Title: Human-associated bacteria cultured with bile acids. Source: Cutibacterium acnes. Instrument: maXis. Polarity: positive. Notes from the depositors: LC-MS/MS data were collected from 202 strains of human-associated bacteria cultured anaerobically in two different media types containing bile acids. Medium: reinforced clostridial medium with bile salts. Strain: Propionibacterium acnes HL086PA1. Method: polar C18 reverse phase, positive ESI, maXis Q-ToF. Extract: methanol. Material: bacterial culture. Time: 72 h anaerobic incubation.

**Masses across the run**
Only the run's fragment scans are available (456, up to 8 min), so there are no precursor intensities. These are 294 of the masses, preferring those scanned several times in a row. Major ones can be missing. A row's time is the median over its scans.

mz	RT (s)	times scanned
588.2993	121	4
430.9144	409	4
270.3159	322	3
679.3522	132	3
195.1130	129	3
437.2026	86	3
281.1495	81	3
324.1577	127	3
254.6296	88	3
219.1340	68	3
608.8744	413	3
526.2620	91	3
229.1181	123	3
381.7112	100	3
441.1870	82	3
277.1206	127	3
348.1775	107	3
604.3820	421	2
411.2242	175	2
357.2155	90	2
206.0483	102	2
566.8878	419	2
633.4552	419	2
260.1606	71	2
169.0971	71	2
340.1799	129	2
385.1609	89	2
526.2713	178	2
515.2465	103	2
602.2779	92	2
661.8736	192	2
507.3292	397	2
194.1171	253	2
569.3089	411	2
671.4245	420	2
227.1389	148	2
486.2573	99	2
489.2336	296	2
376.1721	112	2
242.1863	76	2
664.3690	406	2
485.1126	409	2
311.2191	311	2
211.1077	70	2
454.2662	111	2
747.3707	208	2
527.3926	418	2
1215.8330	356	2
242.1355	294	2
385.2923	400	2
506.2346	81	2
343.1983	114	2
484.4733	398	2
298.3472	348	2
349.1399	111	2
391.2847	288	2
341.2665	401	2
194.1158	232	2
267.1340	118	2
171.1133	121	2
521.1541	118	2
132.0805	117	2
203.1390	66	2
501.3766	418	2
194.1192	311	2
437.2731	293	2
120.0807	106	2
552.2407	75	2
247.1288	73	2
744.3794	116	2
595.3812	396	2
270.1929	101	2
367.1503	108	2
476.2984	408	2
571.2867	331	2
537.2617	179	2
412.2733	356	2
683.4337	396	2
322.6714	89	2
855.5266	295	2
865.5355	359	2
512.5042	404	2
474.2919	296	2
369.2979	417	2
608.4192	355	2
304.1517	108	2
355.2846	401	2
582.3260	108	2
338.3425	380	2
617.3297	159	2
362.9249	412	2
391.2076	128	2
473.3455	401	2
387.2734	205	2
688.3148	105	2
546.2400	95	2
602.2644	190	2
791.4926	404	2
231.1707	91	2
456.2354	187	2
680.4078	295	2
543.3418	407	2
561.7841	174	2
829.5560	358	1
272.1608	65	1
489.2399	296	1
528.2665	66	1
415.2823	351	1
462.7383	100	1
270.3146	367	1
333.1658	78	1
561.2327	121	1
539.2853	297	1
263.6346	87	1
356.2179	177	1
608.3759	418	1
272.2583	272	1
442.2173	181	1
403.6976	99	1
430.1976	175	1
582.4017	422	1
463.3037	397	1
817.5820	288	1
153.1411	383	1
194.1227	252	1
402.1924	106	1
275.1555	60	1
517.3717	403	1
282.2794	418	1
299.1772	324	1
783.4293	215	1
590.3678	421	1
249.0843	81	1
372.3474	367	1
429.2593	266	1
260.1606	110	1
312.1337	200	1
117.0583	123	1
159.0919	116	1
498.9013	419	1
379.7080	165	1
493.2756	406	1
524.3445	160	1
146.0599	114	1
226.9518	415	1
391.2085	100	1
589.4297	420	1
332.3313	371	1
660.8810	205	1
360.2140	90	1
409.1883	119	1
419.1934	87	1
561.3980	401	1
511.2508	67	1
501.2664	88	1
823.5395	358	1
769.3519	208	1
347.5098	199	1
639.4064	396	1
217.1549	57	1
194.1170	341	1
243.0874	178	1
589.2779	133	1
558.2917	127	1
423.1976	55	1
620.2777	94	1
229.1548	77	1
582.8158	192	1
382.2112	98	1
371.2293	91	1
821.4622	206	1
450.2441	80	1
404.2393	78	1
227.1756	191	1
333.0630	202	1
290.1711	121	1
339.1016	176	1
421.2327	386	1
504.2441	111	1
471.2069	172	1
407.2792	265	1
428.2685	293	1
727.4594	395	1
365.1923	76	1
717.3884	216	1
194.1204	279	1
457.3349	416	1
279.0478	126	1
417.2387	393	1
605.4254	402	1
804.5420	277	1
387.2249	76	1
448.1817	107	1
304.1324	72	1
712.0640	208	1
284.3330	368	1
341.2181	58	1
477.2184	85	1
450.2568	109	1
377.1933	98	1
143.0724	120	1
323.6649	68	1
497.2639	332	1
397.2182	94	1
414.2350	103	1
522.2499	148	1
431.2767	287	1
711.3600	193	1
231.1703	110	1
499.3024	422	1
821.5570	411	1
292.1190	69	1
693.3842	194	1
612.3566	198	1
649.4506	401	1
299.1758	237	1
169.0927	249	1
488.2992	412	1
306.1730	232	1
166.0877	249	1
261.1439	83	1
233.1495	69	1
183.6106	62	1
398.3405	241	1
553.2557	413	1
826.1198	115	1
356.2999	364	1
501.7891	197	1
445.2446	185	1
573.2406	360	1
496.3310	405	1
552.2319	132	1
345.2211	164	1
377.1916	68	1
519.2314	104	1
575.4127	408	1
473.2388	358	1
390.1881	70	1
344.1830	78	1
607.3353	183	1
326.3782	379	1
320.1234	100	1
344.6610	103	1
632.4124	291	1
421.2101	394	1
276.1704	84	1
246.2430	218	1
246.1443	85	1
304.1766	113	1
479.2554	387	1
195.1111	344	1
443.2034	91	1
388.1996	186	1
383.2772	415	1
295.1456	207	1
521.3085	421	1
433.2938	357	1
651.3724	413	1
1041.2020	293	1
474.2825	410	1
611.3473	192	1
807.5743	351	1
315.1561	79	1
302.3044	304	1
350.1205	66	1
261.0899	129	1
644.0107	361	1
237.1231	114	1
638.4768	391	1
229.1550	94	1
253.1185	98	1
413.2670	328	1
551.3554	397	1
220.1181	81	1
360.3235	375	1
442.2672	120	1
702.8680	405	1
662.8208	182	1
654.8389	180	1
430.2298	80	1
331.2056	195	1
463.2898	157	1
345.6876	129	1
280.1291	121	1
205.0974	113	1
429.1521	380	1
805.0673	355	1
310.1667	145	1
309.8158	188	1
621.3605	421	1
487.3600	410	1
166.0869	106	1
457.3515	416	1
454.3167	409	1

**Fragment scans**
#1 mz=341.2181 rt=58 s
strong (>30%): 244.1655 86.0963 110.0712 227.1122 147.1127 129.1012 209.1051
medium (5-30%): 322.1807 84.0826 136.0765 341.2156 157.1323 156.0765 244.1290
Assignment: Tentatively prolylprolyllysine, NCCCCC(NC(=O)C1CCCN1C(=O)C1CCCN1)C(=O)O or a related isomer (C16H28N4O4, [M+H]+). A better scan would help confirm this. Confidence 0.51.
Annotated peaks:
341.2156 = C16H29N4O4+ (precursor)
244.1655 = C11H22N3O3+ loss of C5H7NO
244.1290 = C10H18N3O4+ loss of C6H11N
227.1122 = C9H15N4O3+
209.1051 = C11H15NO3+•
157.1323 = C8H17N2O+
156.0765 = C6H10N3O2+
147.1127 = C6H15N2O2+
129.1012 = C6H13N2O+
110.0712 = C5H8N3+
86.0963 = C5H12N+
Chance of each structure for C16H28N4O4 [M+H]+:
prolylprolyllysine, NCCCCC(NC(=O)C1CCCN1C(=O)C1CCCN1)C(=O)O, p=0.14
Pro-Lys-Pro, NCCCCC(NC(=O)C1CCCN1)C(=O)N1CCCC1C(=O)O, p=0.06
not listed, p=0.80

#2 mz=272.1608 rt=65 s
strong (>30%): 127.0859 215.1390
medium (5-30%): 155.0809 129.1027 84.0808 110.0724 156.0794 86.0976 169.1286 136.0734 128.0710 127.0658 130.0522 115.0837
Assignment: Tentatively Gly-Pro-Val, CC(C)C(NC(=O)C1CCCN1C(=O)CN)C(=O)O or a related isomer (C12H21N3O4, [M+H]+). Confidence 0.64.
Annotated peaks:
215.1390 = C10H19N2O3+ loss of C2H3NO
155.0809 = C7H11N2O2+
129.1027 = C6H13N2O+
128.0710 = C6H10NO2+
127.0859 = C6H11N2O+
84.0808 = C5H10N+

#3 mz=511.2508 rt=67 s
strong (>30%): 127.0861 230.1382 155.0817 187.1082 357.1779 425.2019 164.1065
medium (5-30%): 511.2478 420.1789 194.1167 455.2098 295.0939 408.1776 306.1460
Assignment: Tentatively CC(NC(=O)C1CCCN1C(=O)CNC(=O)C1CC(O)CN1C(=O)C1CCCN1C(=O)CN)C(=O)O or a related isomer (C22H34N6O8, [M+H]+). Confidence 0.67.
Annotated peaks:
511.2478 = C22H35N6O8+ (precursor)
455.2098 = C20H31N4O8+ loss of C2H4N2
425.2019 = C19H29N4O7+ loss of C3H6N2O
306.1460 = C17H22O5+•
194.1167 = C11H16NO2+
187.1082 = C8H15N2O3+
164.1065 = C10H14NO+
155.0817 = C7H11N2O2+
127.0861 = C6H11N2O+

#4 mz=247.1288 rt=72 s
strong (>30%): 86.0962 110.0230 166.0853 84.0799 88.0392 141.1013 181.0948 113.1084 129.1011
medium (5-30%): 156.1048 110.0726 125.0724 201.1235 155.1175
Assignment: [M+H]+ of C10H18N2O5; probably aspartylleucine, CC(C)CC(NC(=O)C(N)CC(=O)O)C(=O)O or a near isomer. Confidence 0.79. Class: Carboxylic acids and derivatives.
Annotated peaks:
201.1235 = C9H17N2O3+ loss of CH2O2
166.0853 = C9H12NO2+
155.1175 = C8H15N2O+ loss of C2H4O4
141.1013 = C7H13N2O+
129.1011 = C6H13N2O+
110.0230 = C5H4NO2+
88.0392 = C3H6NO2+
86.0962 = C5H12N+
84.0799 = C5H10N+
Chance of each structure for C10H18N2O5 [M+H]+:
aspartylleucine, CC(C)CC(NC(=O)C(N)CC(=O)O)C(=O)O, p=0.37
Asp-Ile, CCC(C)C(NC(=O)C(N)CC(=O)O)C(=O)O, p=0.04
not listed, p=0.59

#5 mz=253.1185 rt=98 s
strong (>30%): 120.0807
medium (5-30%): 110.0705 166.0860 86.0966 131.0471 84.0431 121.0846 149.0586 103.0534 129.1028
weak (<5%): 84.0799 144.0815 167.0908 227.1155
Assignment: Tentatively Ser-phe, NC(CO)C(=O)NC(Cc1ccccc1)C(=O)O or a related isomer (C12H16N2O4, [M+H]+). Confidence 0.64. Class: Carboxylic acids and derivatives.
Annotated peaks:
166.0860 = C9H12NO2+ loss of C3H5NO2
149.0586 = C9H9O2+
129.1028 = C6H13N2O+
120.0807 = C8H10N+
103.0534 = C8H7+
86.0966 = C5H12N+
84.0799 = C5H10N+

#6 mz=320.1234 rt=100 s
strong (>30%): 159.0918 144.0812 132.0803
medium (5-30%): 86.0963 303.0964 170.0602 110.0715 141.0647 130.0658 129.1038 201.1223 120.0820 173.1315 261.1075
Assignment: [M+H]+ of C15H17N3O5; probably Tryptophyl-Aspartate, NC(Cc1c[nH]c2ccccc12)C(=O)NC(CC(=O)O)C(=O)O or a near isomer. Confidence 0.72. Class: Carboxylic acids and derivatives.
Annotated peaks:
303.0964 = C15H15N2O5+ loss of NH3
173.1315 = C13H17+
170.0602 = C11H8NO+
159.0918 = C10H11N2+
144.0812 = C10H10N+
141.0647 = C6H9N2O2+
132.0803 = C9H10N+
110.0715 = C5H8N3+
86.0963 = C5H12N+

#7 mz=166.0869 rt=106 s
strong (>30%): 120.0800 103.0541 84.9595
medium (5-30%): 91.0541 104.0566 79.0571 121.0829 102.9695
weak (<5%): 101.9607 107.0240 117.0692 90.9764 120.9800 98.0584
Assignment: [M+H]+ of C9H11NO2, probably Phenylalanine, NC(Cc1ccccc1)C(=O)O. A better scan would help confirm this. Confidence 0.78.
Annotated peaks:
120.0800 = C8H10N+ phenylalanine immonium
103.0541 = C8H7+ loss of CH5NO2
91.0541 = C7H7+ benzyl/tropylium
Chance of each structure for C9H11NO2 [M+H]+:
Phenylalanine, NC(Cc1ccccc1)C(=O)O, p=0.78
not listed, p=0.22

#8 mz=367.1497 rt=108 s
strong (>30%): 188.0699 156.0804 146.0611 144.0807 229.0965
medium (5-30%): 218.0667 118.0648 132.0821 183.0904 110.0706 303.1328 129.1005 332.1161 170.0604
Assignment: Tentatively 1-beta-D-Glucopyranosyl-L-tryptophan, NC(Cc1cn(C2OC(CO)C(O)C(O)C2O)c2ccccc12)C(=O)O (C17H22N2O7, [M+H]+). Confidence 0.69. Class: Nucleoside and nucleotide analogues.
Annotated peaks:
303.1328 = C16H19N2O4+ loss of CH2O2 + H2O
229.0965 = C13H13N2O2+
218.0667 = C11H10N2O3+•
188.0699 = C11H10NO2+
183.0904 = C12H11N2+
170.0604 = C11H8NO+
156.0804 = C11H10N+
144.0807 = C10H10N+
118.0648 = C8H8N+
Chance of each structure for C17H22N2O7 [M+H]+:
1-beta-D-Glucopyranosyl-L-tryptophan, NC(Cc1cn(C2OC(CO)C(O)C(O)C2O)c2ccccc12)C(=O)O, p=0.69
Tryptophan 2-C-mannoside, NC(Cc1c(C2OC(CO)C(O)C(O)C2O)[nH]c2ccccc12)C(=O)O, p=0.09
not listed, p=0.22

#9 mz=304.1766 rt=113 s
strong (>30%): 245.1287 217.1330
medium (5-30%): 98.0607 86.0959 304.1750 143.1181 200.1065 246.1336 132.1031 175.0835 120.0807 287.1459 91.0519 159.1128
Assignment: [M+H]+ of C15H21N5O2; probably N=C(N)NCCCC1NC(=O)C(Cc2ccccc2)NC1=O or a near isomer. Confidence 0.73. Class: Carboxylic acids and derivatives.
Annotated peaks:
304.1750 = C15H22N5O2+ (precursor)
245.1287 = C14H17N2O2+ loss of CH5N3
217.1330 = C13H17N2O+ loss of C2H5N3O
200.1065 = C13H14NO+
159.1128 = C7H15N2O2+
143.1181 = C7H15N2O+
120.0807 = C8H10N+
98.0607 = C5H8NO+
86.0959 = C5H12N+

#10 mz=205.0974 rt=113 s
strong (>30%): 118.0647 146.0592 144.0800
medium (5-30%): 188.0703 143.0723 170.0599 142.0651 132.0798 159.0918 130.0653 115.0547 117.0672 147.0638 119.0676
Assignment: Tryptophan, C11H12N2O2, [M+H]+, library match (level 2). SMILES NC(Cc1c[nH]c2ccccc12)C(=O)O. Belongs to Organoheterocyclic compounds > Indoles and derivatives.
Annotated peaks:
188.0703 = C11H10NO2+ loss of NH3
170.0599 = C11H8NO+ loss of H2O + NH3
159.0918 = C10H11N2+ tryptophan immonium
146.0592 = C9H8NO+ loss of C2H5NO
144.0800 = C10H10N+ loss of CH3NO2
143.0723 = C10H9N+•
142.0651 = C10H8N+ loss of CH5NO2
132.0798 = C9H10N+ from *Cc1c[nH]c2ccccc12
130.0653 = C9H8N+ indolylmethyl (quinolinium)
118.0647 = C8H8N+ from *c1c[nH]c2ccccc12
115.0547 = C9H7+ loss of C2H6N2O2

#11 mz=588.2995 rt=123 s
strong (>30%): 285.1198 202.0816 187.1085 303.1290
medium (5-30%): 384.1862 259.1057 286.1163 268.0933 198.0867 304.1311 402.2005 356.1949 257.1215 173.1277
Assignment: Likely formula C24H41N7O10 ([M+H]+, ion C24H42N7O10+). Confidence 0.94.
Annotated peaks:
402.2005 = C21H28N3O5+
356.1949 = C17H28N2O6+•
257.1215 = C9H21O8+
202.0816 = C7H12N3O4+
198.0867 = C8H12N3O3+
173.1277 = C8H17N2O2+

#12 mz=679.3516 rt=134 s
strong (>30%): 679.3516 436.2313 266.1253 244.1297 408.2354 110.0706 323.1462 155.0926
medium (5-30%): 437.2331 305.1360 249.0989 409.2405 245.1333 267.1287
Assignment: Likely formula C29H46N10O9 ([M+H]+, ion C29H47N10O9+). Confidence 0.99. Class: Polypeptides.
Annotated peaks:
679.3516 = C29H47N10O9+ (precursor)
155.0926 = C6H11N4O+
110.0706 = C5H8N3+
Chance of each structure for C29H46N10O9 [M+H]+:
CC(C)CC(NC(=O)CNC(=O)C(CCC(N)=O)NC(=O)C(N)Cc1cnc[nH]1)C(=O)N1CCCC1C(=O)NC(CCC(N)=O)C(=O)O, p=0.46
CCC(C)C(NC(=O)CNC(=O)C(CCC(N)=O)NC(=O)C(N)Cc1cnc[nH]1)C(=O)N1CCCC1C(=O)NC(CCC(N)=O)C(=O)O (in silico), p=0.05
not listed, p=0.49

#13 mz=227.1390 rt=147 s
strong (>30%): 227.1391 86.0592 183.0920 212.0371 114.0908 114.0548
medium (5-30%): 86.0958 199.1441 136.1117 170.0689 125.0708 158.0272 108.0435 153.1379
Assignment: [M+H]+ of C11H18N2O3; probably cyclo(L-Leu-L-4-Hyp), CC(C)CC1NC(=O)C2CC(O)CN2C1=O or a near isomer. Confidence 0.82. Class: Carboxylic acids and derivatives.
Annotated peaks:
227.1391 = C11H19N2O3+ (precursor)
199.1441 = C10H19N2O2+ loss of CO
170.0689 = C7H10N2O3+•
153.1379 = C9H17N2+ loss of C2H2O3
136.1117 = C9H14N+ loss of C2H5NO3
125.0708 = C6H9N2O+
114.0908 = C6H12NO+
114.0548 = C5H8NO2+
108.0435 = C6H6NO+
86.0958 = C5H12N+
86.0592 = C4H8NO+
Chance of each structure for C11H18N2O3 [M+H]+:
cyclo(L-Leu-L-4-Hyp), CC(C)CC1NC(=O)C2CC(O)CN2C1=O, p=0.25
CC(C)CC1NC(=O)C2C(O)CCN2C1=O, p=0.13
CCC(C)C1NC(=O)C2CC(O)CN2C1=O, p=0.05
not listed, p=0.57

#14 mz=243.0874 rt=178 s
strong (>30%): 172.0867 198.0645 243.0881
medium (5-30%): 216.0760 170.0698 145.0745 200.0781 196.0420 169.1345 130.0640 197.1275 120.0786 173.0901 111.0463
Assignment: Tentatively lumichrome, Cc1cc2nc3[nH]c(=O)[nH]c(=O)c3nc2cc1C (C12H10N4O2, [M+H]+). Confidence 0.52. Class: Pteridines and derivatives. A better scan would help confirm this.
Annotated peaks:
243.0881 = C12H11N4O2+ (precursor)
216.0760 = C11H10N3O2+ loss of HCN
198.0645 = C11H8N3O+ loss of CH3NO
172.0867 = C10H10N3+ loss of C2HNO2
130.0640 = C9H8N+
Chance of each structure for C12H10N4O2 [M+H]+:
lumichrome, Cc1cc2nc3[nH]c(=O)[nH]c(=O)c3nc2cc1C, p=0.52
not listed, p=0.48

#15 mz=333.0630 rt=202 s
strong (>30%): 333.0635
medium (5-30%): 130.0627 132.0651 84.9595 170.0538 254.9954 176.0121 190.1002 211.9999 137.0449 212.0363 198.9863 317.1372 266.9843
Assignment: Tentatively Sulfadimethoxine, COc1cc(NS(=O)(=O)c2ccc(N)cc2)nc(OC)n1 (C12H14N4O4S, [M+Na]+). Another ion of the same compound would help confirm this. Confidence 0.50.
Annotated peaks:
333.0635 = C12H14N4NaO4S+ (precursor)
212.0363 = C9H10NO3S+
211.9999 = C8H6NO4S+
170.0538 = C4H9N3NaO3+
137.0449 = C5H5N4O+
132.0651 = C5H10NO3+
130.0627 = C7H9NNa+

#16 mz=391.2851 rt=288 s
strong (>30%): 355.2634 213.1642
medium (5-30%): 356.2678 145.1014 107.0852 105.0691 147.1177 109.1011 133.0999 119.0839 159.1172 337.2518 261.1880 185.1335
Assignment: C24H40O5, seen as [M+H-H2O]+. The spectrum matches cholic acid, C(C)(CCC(=O)O)C1CCC2C3C(O)CC4CC(O)CCC4(C)C3CC(O)C12C (MSI level 2). The spectrum does not separate it from CC(CCC(=O)O)C1CCC2(O)C3C(O)CC4CC(O)CCC4(C)C3CCC12C.
Annotated peaks:
355.2634 = C24H35O2+ loss of 2 H2O
337.2518 = C24H33O+ loss of 3 H2O
213.1642 = C16H21+
159.1172 = C12H15+
145.1014 = C11H13+
133.0999 = C10H13+
109.1011 = C8H13+
107.0852 = C8H11+
105.0691 = C8H9+

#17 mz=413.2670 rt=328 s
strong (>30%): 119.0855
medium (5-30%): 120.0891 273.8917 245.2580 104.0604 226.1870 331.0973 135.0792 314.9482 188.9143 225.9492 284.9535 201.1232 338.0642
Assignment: Tentatively 7alpha-hydroxy-3-oxo-5beta-cholan-24-oate, CC(CCC(=O)O)C1CCC2C3C(O)CC4CC(=O)CCC4(C)C3CCC12C or a related isomer (C24H38O4, [M+Na]+). A better scan would help confirm this. Confidence 0.53.
Annotated peaks:
135.0792 = C9H11O+
119.0855 = C9H11+
Chance of each structure for C24H38O4 [M+Na]+:
7alpha-hydroxy-3-oxo-5beta-cholan-24-oate, CC(CCC(=O)O)C1CCC2C3C(O)CC4CC(=O)CCC4(C)C3CCC12C, p=0.19
CC(CCC(=O)O)C1CCC2C3CC(=O)C4CC(O)CCC4(C)C3CCC12C, p=0.12
Apocholic acid, CC(CCC(=O)O)C1CCC2=C3CCC4CC(O)CCC4(C)C3CC(O)C21C, p=0.10
3beta-Hydroxy-11-oxo-5beta-cholan-24-oic Acid, CC(CCC(=O)O)C1CCC2C3CCC4CC(O)CCC4(C)C3C(=O)CC12C, p=0.05
not listed, p=0.54

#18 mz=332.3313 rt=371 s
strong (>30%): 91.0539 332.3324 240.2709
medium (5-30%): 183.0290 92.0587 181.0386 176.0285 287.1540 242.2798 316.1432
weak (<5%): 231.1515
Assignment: Tentatively Benzyl-dimethyl-tetradecylammonium, CCCCCCCCCCCCCC[N+](C)(C)Cc1ccccc1 or a related isomer (C23H42N, [M]+). Confidence 0.52. Class: Benzene and substituted derivatives. A better scan would help confirm this.
Annotated peaks:
332.3324 = C23H42N+ (precursor)
91.0539 = C7H7+

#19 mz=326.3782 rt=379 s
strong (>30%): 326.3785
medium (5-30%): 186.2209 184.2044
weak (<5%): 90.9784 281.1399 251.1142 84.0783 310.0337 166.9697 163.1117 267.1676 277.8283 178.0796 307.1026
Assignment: [M]+ of C22H48N; probably Didecyl-dimethylammonium, CCCCCCCCCC[N+](C)(C)CCCCCCCCCC or a near isomer.

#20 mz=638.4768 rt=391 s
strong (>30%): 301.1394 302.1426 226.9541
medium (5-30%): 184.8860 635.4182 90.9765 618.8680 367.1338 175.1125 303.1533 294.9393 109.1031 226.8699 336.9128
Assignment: A weak lead: PA 30:0, C33H65O8P, [M+NH4]+.

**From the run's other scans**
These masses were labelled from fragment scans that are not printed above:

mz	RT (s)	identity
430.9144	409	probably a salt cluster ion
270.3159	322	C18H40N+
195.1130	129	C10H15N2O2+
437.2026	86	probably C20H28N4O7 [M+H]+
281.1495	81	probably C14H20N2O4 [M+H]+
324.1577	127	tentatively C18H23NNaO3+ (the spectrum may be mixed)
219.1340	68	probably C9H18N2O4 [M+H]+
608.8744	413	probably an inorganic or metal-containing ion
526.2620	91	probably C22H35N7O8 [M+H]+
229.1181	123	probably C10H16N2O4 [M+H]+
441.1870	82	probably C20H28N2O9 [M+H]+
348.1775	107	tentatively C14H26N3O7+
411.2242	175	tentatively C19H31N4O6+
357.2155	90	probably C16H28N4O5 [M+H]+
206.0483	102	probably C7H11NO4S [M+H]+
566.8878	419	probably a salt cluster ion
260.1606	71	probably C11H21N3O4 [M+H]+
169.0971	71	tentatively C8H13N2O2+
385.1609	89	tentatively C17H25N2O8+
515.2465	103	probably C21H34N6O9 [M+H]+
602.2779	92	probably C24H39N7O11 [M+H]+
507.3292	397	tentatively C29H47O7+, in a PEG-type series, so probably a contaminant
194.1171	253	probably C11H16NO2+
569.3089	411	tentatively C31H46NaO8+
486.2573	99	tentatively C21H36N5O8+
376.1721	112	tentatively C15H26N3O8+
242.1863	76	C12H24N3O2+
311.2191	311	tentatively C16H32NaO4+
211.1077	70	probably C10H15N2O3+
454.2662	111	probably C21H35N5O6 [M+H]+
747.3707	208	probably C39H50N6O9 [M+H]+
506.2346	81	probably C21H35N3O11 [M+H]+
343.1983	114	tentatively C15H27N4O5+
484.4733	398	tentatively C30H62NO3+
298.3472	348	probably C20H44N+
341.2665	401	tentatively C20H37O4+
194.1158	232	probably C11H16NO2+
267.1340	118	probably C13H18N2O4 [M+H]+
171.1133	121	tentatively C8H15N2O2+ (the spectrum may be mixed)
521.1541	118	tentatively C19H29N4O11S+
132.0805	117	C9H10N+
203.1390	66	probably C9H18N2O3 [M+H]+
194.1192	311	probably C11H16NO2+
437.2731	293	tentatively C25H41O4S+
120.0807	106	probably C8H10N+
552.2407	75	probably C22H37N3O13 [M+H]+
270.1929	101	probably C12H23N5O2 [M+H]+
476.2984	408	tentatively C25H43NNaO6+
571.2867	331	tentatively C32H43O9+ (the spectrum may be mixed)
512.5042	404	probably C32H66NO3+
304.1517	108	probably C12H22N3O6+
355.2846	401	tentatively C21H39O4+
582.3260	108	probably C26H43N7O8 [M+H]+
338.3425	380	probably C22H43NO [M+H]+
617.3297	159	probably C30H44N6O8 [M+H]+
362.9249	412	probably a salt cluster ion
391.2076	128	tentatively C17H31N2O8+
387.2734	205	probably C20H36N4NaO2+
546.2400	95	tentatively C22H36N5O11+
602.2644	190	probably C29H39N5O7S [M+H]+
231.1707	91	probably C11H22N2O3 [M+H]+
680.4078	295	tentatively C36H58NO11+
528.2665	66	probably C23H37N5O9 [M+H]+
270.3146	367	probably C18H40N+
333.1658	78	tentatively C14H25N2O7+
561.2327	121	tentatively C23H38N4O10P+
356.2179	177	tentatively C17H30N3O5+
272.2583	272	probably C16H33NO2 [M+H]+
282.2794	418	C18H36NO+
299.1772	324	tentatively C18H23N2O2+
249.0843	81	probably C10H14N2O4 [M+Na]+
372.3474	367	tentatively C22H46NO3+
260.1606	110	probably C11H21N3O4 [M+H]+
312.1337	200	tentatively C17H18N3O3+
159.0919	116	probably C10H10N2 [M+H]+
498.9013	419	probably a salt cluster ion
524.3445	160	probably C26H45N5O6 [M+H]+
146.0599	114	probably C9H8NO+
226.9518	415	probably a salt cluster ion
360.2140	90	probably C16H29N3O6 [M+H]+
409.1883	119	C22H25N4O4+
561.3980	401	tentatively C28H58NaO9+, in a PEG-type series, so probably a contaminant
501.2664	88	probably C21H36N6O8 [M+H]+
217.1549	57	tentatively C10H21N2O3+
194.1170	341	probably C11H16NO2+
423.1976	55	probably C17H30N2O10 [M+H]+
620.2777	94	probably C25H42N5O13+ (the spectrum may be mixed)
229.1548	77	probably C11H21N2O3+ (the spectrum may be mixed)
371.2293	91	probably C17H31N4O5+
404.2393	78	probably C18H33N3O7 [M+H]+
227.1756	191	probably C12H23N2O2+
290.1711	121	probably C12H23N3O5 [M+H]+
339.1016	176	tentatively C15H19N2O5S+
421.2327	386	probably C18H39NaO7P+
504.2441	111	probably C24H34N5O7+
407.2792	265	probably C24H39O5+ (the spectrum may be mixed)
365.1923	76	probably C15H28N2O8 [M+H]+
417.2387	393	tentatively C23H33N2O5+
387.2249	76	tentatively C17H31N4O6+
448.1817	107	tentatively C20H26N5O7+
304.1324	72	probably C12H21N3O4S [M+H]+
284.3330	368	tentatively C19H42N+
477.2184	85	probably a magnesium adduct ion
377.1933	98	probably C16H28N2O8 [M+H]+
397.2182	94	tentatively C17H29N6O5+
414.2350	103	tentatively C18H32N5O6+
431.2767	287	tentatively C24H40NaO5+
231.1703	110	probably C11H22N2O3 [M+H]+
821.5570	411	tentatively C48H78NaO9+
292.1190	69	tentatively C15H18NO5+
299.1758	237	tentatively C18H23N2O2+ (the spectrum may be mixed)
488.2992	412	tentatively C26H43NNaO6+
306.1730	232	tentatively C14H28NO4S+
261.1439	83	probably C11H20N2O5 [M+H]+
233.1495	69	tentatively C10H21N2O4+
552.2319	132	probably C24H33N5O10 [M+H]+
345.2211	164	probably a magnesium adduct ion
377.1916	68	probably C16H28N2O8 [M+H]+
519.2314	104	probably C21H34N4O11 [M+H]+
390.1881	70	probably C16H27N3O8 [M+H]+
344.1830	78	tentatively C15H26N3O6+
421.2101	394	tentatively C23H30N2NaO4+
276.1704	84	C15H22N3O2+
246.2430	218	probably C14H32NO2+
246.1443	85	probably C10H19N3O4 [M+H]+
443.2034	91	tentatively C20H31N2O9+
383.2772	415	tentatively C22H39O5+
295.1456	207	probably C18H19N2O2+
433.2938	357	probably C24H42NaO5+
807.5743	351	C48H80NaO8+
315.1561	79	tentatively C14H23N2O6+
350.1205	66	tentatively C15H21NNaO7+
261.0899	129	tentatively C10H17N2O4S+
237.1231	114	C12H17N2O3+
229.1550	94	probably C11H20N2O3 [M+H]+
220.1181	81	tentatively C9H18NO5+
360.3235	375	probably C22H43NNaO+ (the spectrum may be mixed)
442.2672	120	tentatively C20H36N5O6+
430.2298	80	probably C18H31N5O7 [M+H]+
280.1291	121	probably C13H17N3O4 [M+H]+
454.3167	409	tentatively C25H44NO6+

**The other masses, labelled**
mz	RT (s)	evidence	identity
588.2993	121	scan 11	probably C24H41N7O10 [M+H]+
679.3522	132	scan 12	probably C29H46N10O9 [M+H]+
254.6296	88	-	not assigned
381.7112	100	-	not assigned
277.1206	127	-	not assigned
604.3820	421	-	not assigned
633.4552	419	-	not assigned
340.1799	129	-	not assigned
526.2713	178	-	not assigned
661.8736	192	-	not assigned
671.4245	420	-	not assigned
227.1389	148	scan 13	likely cyclo(L-Leu-L-4-Hyp) or an isomer, C11H18N2O3 [M+H]+
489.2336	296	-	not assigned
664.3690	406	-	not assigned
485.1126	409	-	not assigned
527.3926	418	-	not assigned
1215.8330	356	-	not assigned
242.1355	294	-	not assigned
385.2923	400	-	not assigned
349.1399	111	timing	probably [M+H-H2O]+ of the molecule that gives 367.1503 (tentatively 1-beta-D-Glucopyranosyl-L-tryptophan)
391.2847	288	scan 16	putatively cholic acid or an isomer, C24H40O5 [M+H-H2O]+
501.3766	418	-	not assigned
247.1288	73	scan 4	likely aspartylleucine or an isomer, C10H18N2O5 [M+H]+
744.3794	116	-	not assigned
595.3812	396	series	likely an ethoxylated polymer, in a series with steps of C2H4O
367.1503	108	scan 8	tentatively 1-beta-D-Glucopyranosyl-L-tryptophan, C17H22N2O7 [M+H]+
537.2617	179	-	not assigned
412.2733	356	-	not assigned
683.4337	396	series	likely an ethoxylated polymer, in a series with steps of C2H4O
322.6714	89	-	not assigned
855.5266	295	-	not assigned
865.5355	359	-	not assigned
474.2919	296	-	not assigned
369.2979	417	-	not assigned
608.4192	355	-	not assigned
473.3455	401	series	likely an ethoxylated polymer, in a series with steps of C2H4O
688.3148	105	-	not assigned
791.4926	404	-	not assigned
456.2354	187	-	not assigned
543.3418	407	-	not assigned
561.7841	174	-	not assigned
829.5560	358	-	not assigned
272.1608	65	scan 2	tentatively Gly-Pro-Val or an isomer, C12H21N3O4 [M+H]+
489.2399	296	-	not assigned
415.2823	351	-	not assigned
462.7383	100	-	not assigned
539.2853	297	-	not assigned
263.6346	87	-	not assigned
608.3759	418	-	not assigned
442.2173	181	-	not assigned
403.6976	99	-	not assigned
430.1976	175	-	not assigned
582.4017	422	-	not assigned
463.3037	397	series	likely an ethoxylated polymer, in a series with steps of C2H4O
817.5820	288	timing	probably [2M+H]+ of the molecule that gives 391.2847 (putatively cholic acid or an isomer)
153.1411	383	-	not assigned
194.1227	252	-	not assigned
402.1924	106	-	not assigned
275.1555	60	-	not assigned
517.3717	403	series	likely an ethoxylated polymer, in a series with steps of C2H4O
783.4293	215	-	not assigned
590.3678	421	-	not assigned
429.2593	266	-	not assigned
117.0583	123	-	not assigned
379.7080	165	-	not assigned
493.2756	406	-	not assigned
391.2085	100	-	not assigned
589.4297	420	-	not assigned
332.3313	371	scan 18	tentatively Benzyl-dimethyl-tetradecylammonium or an isomer, C23H42N [M]+, usually a lab contaminant
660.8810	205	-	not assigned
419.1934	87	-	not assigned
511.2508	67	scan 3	tentatively CC(NC(=O)C1CCCN1C(=O)CNC(=O)C1CC(O)CN1C(=O)C1CCCN1C(=O)CN)C(=O)O or an isomer, C22H34N6O8 [M+H]+
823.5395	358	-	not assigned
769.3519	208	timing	probably [M+Na]+ of the molecule that gives 747.3707 (C39H50N6O9)
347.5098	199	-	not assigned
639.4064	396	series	likely an ethoxylated polymer, in a series with steps of C2H4O
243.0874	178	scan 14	tentatively lumichrome, C12H10N4O2 [M+H]+
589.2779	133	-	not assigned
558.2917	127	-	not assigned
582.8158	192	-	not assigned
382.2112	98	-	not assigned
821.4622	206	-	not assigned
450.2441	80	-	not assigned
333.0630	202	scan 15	tentatively Sulfadimethoxine, C12H14N4O4S [M+Na]+, often an added standard
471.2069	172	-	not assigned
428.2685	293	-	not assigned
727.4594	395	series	likely an ethoxylated polymer, in a series with steps of C2H4O
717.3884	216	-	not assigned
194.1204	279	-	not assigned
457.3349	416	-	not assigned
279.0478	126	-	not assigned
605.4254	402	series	likely an ethoxylated polymer, in a series with steps of C2H4O
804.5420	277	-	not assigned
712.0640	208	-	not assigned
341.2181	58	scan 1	tentatively prolylprolyllysine or an isomer, C16H28N4O4 [M+H]+
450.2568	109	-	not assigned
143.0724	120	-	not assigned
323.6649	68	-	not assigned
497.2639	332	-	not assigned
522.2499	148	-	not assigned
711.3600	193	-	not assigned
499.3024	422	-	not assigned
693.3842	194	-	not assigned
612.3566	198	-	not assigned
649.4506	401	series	likely an ethoxylated polymer, in a series with steps of C2H4O
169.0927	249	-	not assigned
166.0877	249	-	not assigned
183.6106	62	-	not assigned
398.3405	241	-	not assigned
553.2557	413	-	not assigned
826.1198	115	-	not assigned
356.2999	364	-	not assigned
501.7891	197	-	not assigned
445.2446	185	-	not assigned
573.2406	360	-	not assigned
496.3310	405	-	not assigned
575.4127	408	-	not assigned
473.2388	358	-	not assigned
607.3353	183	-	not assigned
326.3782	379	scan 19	likely Didecyl-dimethylammonium or an isomer, C22H48N [M]+, usually a lab contaminant
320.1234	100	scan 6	likely Tryptophyl-Aspartate or an isomer, C15H17N3O5 [M+H]+
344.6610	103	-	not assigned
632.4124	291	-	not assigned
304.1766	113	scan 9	likely N=C(N)NCCCC1NC(=O)C(Cc2ccccc2)NC1=O or an isomer, C15H21N5O2 [M+H]+
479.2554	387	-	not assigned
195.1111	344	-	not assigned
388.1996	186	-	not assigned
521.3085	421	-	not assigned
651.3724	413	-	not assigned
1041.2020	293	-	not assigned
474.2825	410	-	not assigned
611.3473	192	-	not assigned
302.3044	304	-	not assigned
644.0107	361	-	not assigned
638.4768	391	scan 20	tentatively PA 30:0, C33H65O8P [M+NH4]+
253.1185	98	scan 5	tentatively Ser-phe or an isomer, C12H16N2O4 [M+H]+
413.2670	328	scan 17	tentatively 7alpha-hydroxy-3-oxo-5beta-cholan-24-oate or an isomer, C24H38O4 [M+Na]+
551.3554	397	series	likely an ethoxylated polymer, in a series with steps of C2H4O
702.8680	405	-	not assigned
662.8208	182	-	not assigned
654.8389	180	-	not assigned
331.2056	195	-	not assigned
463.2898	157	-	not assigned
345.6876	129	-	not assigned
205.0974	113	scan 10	putatively Tryptophan, C11H12N2O2 [M+H]+
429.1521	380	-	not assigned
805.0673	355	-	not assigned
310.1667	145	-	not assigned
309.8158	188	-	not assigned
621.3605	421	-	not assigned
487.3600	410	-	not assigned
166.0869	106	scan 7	likely Phenylalanine, C9H11NO2 [M+H]+
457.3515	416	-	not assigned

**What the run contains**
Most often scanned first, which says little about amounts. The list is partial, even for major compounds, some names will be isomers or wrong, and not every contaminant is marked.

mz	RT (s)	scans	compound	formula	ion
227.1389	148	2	likely cyclo(L-Leu-L-4-Hyp) or an isomer	C11H18N2O3	[M+H]+
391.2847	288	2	putatively cholic acid or an isomer	C24H40O5	[M+H-H2O]+
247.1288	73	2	likely aspartylleucine or an isomer	C10H18N2O5	[M+H]+
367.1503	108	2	tentatively 1-beta-D-Glucopyranosyl-L-tryptophan	C17H22N2O7	[M+H]+
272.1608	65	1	tentatively Gly-Pro-Val or an isomer	C12H21N3O4	[M+H]+
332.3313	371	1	tentatively Benzyl-dimethyl-tetradecylammonium or an isomer, usually a lab contaminant	C23H42N	[M]+
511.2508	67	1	tentatively CC(NC(=O)C1CCCN1C(=O)CNC(=O)C1CC(O)CN1C(=O)C1CCCN1C(=O)CN)C(=O)O or an isomer	C22H34N6O8	[M+H]+
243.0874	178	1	tentatively lumichrome	C12H10N4O2	[M+H]+
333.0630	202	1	tentatively Sulfadimethoxine, often an added standard	C12H14N4O4S	[M+Na]+
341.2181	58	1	tentatively prolylprolyllysine or an isomer	C16H28N4O4	[M+H]+
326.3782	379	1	likely Didecyl-dimethylammonium or an isomer, usually a lab contaminant	C22H48N	[M]+
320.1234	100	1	likely Tryptophyl-Aspartate or an isomer	C15H17N3O5	[M+H]+
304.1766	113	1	likely N=C(N)NCCCC1NC(=O)C(Cc2ccccc2)NC1=O or an isomer	C15H21N5O2	[M+H]+
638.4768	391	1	tentatively PA 30:0	C33H65O8P	[M+NH4]+
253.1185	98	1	tentatively Ser-phe or an isomer	C12H16N2O4	[M+H]+
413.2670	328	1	tentatively 7alpha-hydroxy-3-oxo-5beta-cholan-24-oate or an isomer	C24H38O4	[M+Na]+
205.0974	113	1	putatively Tryptophan	C11H12N2O2	[M+H]+
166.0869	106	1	likely Phenylalanine	C9H11NO2	[M+H]+